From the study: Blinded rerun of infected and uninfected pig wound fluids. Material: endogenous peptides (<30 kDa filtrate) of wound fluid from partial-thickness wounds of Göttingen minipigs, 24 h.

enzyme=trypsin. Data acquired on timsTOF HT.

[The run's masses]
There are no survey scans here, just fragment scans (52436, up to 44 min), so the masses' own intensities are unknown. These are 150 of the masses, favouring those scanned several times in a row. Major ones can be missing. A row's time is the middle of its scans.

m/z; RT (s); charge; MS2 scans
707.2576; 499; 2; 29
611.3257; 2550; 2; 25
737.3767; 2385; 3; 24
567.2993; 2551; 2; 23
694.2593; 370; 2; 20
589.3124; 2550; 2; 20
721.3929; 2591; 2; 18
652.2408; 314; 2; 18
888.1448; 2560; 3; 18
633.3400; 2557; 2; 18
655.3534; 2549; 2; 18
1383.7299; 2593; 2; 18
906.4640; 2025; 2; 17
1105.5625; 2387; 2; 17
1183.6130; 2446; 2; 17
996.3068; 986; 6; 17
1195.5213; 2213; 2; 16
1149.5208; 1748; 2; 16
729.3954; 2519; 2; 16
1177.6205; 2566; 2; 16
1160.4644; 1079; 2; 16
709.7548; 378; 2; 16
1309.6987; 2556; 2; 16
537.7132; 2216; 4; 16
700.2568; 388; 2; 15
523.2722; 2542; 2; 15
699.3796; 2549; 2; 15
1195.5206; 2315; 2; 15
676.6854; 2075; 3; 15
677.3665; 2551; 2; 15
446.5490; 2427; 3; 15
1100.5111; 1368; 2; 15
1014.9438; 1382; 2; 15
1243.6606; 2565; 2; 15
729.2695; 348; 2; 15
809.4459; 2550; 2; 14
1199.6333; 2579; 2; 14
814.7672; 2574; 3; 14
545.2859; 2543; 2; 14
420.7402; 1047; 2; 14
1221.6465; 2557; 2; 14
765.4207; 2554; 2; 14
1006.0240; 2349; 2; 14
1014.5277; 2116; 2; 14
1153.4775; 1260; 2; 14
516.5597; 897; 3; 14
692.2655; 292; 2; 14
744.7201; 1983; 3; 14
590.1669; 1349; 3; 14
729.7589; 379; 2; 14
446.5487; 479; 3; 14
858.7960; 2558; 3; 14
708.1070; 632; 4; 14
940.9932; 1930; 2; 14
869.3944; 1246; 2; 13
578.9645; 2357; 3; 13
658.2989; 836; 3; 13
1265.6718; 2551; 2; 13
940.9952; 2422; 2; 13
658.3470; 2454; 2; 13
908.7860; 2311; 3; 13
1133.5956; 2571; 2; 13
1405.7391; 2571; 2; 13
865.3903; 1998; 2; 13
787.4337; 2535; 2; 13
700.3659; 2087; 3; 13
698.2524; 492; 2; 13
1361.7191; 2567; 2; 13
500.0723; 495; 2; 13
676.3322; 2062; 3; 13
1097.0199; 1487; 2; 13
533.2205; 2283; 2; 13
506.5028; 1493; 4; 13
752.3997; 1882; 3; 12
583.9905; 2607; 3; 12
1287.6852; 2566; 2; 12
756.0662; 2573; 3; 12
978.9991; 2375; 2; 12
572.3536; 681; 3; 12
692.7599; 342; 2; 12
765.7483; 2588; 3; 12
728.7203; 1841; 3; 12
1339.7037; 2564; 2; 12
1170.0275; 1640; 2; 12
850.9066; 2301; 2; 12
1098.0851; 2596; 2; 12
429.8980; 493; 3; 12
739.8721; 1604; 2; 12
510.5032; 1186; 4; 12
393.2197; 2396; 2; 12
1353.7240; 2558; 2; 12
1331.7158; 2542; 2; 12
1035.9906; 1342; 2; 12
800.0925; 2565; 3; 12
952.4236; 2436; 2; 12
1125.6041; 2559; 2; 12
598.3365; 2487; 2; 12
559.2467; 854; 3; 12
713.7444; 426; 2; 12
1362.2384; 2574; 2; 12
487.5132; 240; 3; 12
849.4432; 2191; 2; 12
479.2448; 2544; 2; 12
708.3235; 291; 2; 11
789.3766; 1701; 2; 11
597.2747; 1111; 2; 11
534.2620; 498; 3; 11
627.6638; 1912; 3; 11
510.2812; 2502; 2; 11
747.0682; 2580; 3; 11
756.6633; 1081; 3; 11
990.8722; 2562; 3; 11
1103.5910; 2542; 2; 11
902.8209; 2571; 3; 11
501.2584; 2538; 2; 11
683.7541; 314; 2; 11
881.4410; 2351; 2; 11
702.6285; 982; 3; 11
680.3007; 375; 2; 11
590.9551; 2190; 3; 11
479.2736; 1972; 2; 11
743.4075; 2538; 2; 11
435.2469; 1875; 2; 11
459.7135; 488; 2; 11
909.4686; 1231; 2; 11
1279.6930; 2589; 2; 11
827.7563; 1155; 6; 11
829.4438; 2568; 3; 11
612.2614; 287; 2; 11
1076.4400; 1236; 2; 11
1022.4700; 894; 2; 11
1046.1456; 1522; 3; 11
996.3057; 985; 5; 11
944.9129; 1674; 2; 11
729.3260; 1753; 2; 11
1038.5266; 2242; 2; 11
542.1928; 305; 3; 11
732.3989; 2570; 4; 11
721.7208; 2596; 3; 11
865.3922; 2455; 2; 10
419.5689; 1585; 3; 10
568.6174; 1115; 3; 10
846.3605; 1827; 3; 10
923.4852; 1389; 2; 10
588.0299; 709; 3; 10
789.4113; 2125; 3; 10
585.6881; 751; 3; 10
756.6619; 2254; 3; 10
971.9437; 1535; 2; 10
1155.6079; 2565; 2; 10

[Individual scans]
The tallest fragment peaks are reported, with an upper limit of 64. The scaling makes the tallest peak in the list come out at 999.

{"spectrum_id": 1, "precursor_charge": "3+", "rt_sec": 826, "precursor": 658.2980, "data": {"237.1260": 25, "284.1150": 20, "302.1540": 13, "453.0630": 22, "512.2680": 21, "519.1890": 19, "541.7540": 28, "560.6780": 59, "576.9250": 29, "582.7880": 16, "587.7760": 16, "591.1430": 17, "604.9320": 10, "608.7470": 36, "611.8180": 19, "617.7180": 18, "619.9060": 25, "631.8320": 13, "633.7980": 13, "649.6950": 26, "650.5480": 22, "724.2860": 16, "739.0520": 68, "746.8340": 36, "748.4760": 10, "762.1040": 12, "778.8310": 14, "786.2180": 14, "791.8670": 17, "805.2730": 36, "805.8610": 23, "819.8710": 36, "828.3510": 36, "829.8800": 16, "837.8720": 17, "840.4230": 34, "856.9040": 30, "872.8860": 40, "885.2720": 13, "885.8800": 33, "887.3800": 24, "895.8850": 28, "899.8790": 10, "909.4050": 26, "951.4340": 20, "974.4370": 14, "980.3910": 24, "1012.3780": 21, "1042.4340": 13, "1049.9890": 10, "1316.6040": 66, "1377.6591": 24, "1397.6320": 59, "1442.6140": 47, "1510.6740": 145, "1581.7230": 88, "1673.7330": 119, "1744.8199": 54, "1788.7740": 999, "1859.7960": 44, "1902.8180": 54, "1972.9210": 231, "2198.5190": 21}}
Interpreted peaks: 633.7980 y11++; 1510.6740 y13 +DE; 1673.7330 y14 +Y; 1788.7740 y15 +D; 951.4340 y16++ +I; 1377.6591 y12-H2O; 746.8340 y13-H2O++; 885.8800 y15-H2O++
Top hit: AIDYDEDEDGRPKVHVD (prob. 30%)
Protein: Fibrinogen beta chain (FGB, P14477), if the peptide is right

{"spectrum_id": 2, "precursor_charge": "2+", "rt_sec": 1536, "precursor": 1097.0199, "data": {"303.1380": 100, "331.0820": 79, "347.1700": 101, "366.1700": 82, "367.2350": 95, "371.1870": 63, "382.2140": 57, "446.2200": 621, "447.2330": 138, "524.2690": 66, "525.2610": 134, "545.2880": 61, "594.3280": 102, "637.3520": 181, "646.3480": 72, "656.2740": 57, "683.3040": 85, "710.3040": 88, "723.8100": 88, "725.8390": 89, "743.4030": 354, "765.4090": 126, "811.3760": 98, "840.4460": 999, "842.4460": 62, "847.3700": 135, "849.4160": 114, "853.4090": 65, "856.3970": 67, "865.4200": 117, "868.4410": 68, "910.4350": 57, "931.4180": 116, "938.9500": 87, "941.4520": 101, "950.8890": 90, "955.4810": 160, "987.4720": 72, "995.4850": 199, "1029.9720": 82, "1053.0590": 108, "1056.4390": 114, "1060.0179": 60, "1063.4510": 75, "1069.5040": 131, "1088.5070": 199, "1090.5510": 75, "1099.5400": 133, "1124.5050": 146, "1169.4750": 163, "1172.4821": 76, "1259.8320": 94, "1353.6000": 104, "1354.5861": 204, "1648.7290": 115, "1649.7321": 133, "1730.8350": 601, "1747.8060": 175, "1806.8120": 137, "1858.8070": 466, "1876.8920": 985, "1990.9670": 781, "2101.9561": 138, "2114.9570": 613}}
Interpreted peaks: 446.2200 y4; 545.2880 y5 +V; 646.3480 y6 +T; 743.4030 y7 +P; 840.4460 y8 +P; 955.4810 y9 +D; 1069.5040 y10 +N; 594.3280 b6; 995.4850 b10; 1124.5050 b11 +E; 1353.6000 b13 +ND; 1648.7290 b16 +PPT; 1747.8060 b17 +V; 1876.8920 b18 +E; 849.4160 b9-NH3; 1088.5070 prec-NH3++; 524.2690 int(PPTVE); 1649.7321 b16 iso1
Top hit: ALPPNTSNAEENDPPTVELQG (prob. 99%)
Protein: Coagulation factor XIII A chain (F13A1, A0A8D0SF31)

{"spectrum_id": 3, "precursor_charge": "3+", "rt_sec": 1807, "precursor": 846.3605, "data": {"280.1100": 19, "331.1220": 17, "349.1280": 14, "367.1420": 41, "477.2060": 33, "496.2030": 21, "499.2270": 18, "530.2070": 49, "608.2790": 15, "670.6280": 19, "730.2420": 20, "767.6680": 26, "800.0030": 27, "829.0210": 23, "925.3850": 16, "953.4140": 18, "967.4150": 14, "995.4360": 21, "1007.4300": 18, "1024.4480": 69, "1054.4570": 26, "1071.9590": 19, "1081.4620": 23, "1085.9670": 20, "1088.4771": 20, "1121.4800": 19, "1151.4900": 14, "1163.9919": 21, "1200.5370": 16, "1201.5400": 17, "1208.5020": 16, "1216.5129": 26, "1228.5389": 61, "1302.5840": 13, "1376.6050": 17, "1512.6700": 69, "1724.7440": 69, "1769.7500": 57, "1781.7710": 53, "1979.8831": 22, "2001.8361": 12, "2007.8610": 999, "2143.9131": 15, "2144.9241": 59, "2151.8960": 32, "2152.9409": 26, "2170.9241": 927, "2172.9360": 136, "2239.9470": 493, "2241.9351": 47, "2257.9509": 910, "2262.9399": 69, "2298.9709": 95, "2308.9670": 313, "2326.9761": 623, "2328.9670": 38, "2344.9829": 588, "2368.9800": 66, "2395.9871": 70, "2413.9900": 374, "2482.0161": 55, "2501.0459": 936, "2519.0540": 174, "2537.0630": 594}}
Interpreted peaks: 280.1100 y3 +SSS; 367.1420 y4 +S; 530.2070 y5 +Y; 967.4150 y18++; 2144.9241 y21 +GPG; 2298.9709 y23 +PG; 953.4140 b10; 477.2060 b10++; 1024.4480 b11 +A; 1081.4620 b12 +G; 1228.5389 b13 +F; 1512.6700 b15 +FH; 1724.7440 b17 +PD; 1781.7710 b18 +G; 2007.8610 b20 +PE; 2170.9241 b21 +Y; 1085.9670 b21++; 2257.9509 b22 +S; 2344.9829 b23 +S; 1216.5129 b24++ +S; 995.4360 b20-H2O++; 2152.9409 b21-H2O; 2239.9470 b22-H2O; 2326.9761 b23-H2O; 1163.9919 b23-H2O++; 2413.9900 b24-H2O; 1200.5370 a13; 2537.0630 prec; 496.2030 int(PDGPE); 1201.5400 a13 iso1
Top hit: THPGGPGSDFAGFFHPDGPEYSSSS (prob. 99%)
Protein: Fibrinogen alpha chain (A0A8D0SKY3)

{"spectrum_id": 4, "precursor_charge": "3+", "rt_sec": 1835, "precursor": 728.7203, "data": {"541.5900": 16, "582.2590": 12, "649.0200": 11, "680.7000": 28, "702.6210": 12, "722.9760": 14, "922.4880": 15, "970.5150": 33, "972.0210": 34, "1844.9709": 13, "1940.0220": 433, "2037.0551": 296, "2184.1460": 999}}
Interpreted peaks: 1940.0220 y18; 970.5150 y18++; 2037.0551 y19 +P; 2184.1460 prec
Top hit: FPPPNVPGPRFPPPNFPGPR (prob. 60%)
Protein: Prophenin and tritrpticin precursor (P51524), if the peptide is right

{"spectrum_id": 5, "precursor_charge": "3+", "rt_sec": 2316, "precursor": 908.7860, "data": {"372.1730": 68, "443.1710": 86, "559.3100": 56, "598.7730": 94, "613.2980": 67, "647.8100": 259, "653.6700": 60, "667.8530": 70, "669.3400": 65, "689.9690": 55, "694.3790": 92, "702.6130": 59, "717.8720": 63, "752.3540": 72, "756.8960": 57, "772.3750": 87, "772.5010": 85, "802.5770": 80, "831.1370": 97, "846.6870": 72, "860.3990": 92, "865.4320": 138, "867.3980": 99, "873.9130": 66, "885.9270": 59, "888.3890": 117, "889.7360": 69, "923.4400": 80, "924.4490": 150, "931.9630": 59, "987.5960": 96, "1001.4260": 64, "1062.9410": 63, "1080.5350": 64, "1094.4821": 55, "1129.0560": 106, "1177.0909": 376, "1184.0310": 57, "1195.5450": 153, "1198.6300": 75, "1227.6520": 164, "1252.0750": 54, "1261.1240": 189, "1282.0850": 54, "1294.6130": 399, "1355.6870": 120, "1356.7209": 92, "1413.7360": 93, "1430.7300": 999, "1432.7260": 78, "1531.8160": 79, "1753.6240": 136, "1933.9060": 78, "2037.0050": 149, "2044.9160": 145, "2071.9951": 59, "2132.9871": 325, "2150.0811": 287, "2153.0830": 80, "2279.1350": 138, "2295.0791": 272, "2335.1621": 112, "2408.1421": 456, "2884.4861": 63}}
Interpreted peaks: 772.5010 y7; 559.3100 y10++ +ESE; 1430.7300 y13 +PDT; 1177.0909 y22++; 372.1730 b3 +EEI; 752.3540 b7; 865.4320 b8 +L; 1195.5450 b11 +SDQ; 1294.6130 b12 +V; 2295.0791 b21; 2408.1421 b22 +L; 1261.1240 b23++ +L; 1413.7360 y13-NH3; 756.8960 y14-NH3++; 2335.1621 y22-H2O
Top hit: EEIPPADLSDQVPDTESETKILLQG (prob. 90%)
Protein: Complement C3 (C3, P01025)

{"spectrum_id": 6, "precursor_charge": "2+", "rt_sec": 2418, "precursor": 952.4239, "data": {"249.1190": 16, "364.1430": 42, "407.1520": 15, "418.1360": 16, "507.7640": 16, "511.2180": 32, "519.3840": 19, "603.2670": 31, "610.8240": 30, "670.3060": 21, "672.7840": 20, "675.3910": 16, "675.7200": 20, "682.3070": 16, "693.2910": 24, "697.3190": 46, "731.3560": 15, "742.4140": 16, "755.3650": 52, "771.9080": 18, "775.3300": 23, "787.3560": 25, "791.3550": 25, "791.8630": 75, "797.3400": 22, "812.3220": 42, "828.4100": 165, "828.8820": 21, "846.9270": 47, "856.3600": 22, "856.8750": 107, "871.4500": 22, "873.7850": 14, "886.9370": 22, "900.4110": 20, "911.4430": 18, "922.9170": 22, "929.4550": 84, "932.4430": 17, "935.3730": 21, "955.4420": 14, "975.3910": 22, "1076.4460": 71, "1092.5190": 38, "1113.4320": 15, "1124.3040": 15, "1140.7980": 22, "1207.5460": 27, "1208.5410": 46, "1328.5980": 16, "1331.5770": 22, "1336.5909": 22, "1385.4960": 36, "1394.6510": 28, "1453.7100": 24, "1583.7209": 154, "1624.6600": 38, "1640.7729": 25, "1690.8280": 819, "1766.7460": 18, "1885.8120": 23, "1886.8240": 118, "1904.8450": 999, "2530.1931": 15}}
Interpreted peaks: 603.2670 y6; 731.3560 y7 +K; 828.4100 y8 +P; 929.4550 y9 +T; 1092.5190 y10 +Y; 1207.5460 y11 +D; 697.3190 y12++ +W; 249.1190 b2 +FT; 511.2180 b4 +DF; 812.3220 b6 +WD; 975.3910 b7 +Y; 1076.4460 b8 +T; 911.4430 y9-H2O
Top hit: FTDFWDYTPKPEPSSS (prob. 99%)
Protein: Apolipoprotein C-III (APOC3, P27917)

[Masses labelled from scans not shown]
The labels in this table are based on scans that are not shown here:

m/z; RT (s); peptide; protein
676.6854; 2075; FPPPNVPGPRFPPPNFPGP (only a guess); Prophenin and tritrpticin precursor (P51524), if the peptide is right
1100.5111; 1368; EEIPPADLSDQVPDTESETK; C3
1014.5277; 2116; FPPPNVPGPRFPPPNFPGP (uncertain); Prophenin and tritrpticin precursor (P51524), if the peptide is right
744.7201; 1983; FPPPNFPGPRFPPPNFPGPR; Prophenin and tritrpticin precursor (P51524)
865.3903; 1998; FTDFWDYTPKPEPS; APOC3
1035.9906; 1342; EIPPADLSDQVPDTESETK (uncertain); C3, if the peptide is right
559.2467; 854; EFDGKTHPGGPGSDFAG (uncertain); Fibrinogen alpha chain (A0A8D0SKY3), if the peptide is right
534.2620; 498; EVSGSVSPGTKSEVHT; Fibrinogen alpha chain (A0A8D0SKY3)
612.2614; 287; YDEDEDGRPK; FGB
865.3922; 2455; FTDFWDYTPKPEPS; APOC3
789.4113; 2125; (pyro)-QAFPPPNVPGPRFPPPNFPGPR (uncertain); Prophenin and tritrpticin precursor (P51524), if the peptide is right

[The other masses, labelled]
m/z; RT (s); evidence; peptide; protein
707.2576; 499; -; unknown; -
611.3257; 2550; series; probably an ethoxylated polymer, in a series with steps of C2H4O; -
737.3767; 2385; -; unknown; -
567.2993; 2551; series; probably an ethoxylated polymer, in a series with steps of C2H4O; -
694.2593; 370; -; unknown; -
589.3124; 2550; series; probably an ethoxylated polymer, in a series with steps of C2H4O; -
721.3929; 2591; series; probably an ethoxylated polymer, in a series with steps of C2H4O; -
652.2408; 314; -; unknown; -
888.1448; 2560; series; probably an ethoxylated polymer, in a series with steps of C2H4O; -
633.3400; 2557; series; probably an ethoxylated polymer, in a series with steps of C2H4O; -
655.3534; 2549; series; probably an ethoxylated polymer, in a series with steps of C2H4O; -
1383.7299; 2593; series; probably an ethoxylated polymer, in a series with steps of C2H4O; -
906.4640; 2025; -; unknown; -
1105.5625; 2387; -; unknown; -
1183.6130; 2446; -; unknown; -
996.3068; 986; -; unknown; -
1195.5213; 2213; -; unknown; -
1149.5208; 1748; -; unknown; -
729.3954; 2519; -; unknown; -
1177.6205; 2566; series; probably an ethoxylated polymer, in a series with steps of C2H4O; -
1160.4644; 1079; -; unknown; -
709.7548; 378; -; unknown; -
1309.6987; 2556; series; probably an ethoxylated polymer, in a series with steps of C2H4O; -
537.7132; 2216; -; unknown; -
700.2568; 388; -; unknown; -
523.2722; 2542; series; probably an ethoxylated polymer, in a series with steps of C2H4O; -
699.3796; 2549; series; probably an ethoxylated polymer, in a series with steps of C2H4O; -
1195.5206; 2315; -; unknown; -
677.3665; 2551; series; probably an ethoxylated polymer, in a series with steps of C2H4O; -
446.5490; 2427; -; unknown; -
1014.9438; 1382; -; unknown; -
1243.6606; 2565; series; probably an ethoxylated polymer, in a series with steps of C2H4O; -
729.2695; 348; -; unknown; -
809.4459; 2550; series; probably an ethoxylated polymer, in a series with steps of C2H4O; -
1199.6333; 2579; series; probably an ethoxylated polymer, in a series with steps of C2H4O; -
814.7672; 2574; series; probably an ethoxylated polymer, in a series with steps of C2H4O; -
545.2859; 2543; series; probably an ethoxylated polymer, in a series with steps of C2H4O; -
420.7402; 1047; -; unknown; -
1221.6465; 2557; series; probably an ethoxylated polymer, in a series with steps of C2H4O; -
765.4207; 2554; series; probably an ethoxylated polymer, in a series with steps of C2H4O; -
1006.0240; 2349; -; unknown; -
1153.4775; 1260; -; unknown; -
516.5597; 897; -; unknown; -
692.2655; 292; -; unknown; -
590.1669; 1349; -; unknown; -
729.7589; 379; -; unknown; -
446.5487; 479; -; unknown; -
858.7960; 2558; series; probably an ethoxylated polymer, in a series with steps of C2H4O; -
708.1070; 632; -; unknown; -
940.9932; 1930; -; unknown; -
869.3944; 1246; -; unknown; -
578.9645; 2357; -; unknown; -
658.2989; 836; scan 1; AIDYDEDEDGRPKVHVD (only a guess); FGB, if the peptide is right
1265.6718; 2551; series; probably an ethoxylated polymer, in a series with steps of C2H4O; -
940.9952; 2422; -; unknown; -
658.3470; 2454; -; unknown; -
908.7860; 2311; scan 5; EEIPPADLSDQVPDTESETKILLQG; C3
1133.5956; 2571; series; probably an ethoxylated polymer, in a series with steps of C2H4O; -
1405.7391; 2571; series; probably an ethoxylated polymer, in a series with steps of C2H4O; -
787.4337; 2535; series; probably an ethoxylated polymer, in a series with steps of C2H4O; -
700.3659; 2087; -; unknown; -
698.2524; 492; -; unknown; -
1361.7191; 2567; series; probably an ethoxylated polymer, in a series with steps of C2H4O; -
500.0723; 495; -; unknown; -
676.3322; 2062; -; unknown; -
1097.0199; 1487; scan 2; ALPPNTSNAEENDPPTVELQG; F13A1
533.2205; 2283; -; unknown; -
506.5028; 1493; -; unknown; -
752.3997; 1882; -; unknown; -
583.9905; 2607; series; probably an ethoxylated polymer, in a series with steps of C2H4O; -
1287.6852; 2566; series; probably an ethoxylated polymer, in a series with steps of C2H4O; -
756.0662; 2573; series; probably an ethoxylated polymer, in a series with steps of C2H4O; -
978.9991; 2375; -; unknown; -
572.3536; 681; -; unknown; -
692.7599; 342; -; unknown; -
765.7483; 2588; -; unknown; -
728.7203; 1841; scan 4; FPPPNVPGPRFPPPNFPGPR (uncertain); Prophenin and tritrpticin precursor (P51524), if the peptide is right
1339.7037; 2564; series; probably an ethoxylated polymer, in a series with steps of C2H4O; -
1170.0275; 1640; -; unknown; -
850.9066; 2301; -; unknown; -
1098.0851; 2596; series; probably an ethoxylated polymer, in a series with steps of C2H4O; -
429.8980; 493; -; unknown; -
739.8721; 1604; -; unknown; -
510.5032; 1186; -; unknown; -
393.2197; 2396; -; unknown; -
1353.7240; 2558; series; probably an ethoxylated polymer, in a series with steps of C2H4O; -
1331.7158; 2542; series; probably an ethoxylated polymer, in a series with steps of C2H4O; -
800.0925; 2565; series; probably an ethoxylated polymer, in a series with steps of C2H4O; -
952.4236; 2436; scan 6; FTDFWDYTPKPEPSSS; APOC3
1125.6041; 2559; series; probably an ethoxylated polymer, in a series with steps of C2H4O; -
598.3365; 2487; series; probably an ethoxylated polymer, in a series with steps of C2H4O; -
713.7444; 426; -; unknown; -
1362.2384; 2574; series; probably an ethoxylated polymer, in a series with steps of C2H4O; -
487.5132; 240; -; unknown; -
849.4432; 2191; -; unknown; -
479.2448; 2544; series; probably an ethoxylated polymer, in a series with steps of C2H4O; -
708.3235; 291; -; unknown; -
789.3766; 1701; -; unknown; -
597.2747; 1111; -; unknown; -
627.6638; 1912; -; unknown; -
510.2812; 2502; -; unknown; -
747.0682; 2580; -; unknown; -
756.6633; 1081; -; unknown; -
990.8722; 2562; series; probably an ethoxylated polymer, in a series with steps of C2H4O; -
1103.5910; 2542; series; probably an ethoxylated polymer, in a series with steps of C2H4O; -
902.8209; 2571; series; probably an ethoxylated polymer, in a series with steps of C2H4O; -
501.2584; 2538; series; probably an ethoxylated polymer, in a series with steps of C2H4O; -
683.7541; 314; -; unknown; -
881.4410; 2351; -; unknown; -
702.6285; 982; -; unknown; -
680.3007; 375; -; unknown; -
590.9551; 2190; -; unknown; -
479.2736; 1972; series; probably an ethoxylated polymer, in a series with steps of C2H4O; -
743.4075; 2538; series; probably an ethoxylated polymer, in a series with steps of C2H4O; -
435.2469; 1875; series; probably an ethoxylated polymer, in a series with steps of C2H4O; -
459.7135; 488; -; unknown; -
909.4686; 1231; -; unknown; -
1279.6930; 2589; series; probably an ethoxylated polymer, in a series with steps of C2H4O; -
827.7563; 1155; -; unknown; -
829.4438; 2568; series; probably an ethoxylated polymer, in a series with steps of C2H4O; -
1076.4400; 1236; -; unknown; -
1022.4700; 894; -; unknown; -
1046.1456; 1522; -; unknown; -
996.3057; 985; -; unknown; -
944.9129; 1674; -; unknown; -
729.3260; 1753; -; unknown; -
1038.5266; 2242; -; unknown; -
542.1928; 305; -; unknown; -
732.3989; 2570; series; probably an ethoxylated polymer, in a series with steps of C2H4O; -
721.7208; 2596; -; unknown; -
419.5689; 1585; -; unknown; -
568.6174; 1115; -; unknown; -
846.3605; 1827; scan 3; THPGGPGSDFAGFFHPDGPEYSSSS; Fibrinogen alpha chain (A0A8D0SKY3)
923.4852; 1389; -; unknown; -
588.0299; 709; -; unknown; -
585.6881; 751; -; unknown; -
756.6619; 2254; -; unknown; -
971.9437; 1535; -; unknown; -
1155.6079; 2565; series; probably an ethoxylated polymer, in a series with steps of C2H4O; -

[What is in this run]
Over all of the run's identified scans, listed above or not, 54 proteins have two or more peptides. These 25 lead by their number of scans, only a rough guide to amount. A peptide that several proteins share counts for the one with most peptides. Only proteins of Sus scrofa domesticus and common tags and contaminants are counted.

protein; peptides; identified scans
Fibrinogen alpha chain (A0A8D0SKY3); 103; 720
Prophenin and tritrpticin precursor (P51524); 42; 523
Apolipoprotein C-III (APOC3, P27917); 35; 303
Antibacterial protein PR-39 (PR39, P80054); 13; 219
Hemoglobin subunit alpha (HBA, P01965); 36; 187
Thymosin beta-4 (TMSB4, Q95274); 12; 150
Complement C3 (C3, P01025); 20; 119
Fibrinogen beta chain (FGB, P14477); 13; 106
15 kDa protein B-like (A0A8D1TIM7); 13; 82
Histone H2B (H2BC9, A0A8D0R4J0); 24; 59
Apolipoprotein A-I (APOA1, P18648); 33; 55
Hemoglobin subunit beta (HBB, P02067); 20; 46
Alpha-2-HS-glycoprotein (AHSG, P29700); 16; 36
Alpha-2-macroglobulin (A2M, A0A8D1JCS4); 9; 34
Vimentin (VIM, P02543); 19; 31
Apolipoprotein A-II (APOA2, A0A4X1VK69); 12; 27
Annexin A1 (ANXA1, P19619); 13; 24
Thymosin beta-10 (TMSB10, P21753); 5; 23
Actin, cytoplasmic 1 (ACTB, Q6QAQ1); 11; 21
Serglycin (SRGN, A0A0B8RT48); 10; 21
Prothrombin (F2, Q19AZ8); 10; 18
Haptoglobin (HP, Q8SPS7); 4; 16
Coagulation factor XIII A chain (F13A1, A0A8D0SF31); 3; 16
Cofilin-1 (CFL1, P10668); 7; 13
Albumin (ALB, P08835); 6; 11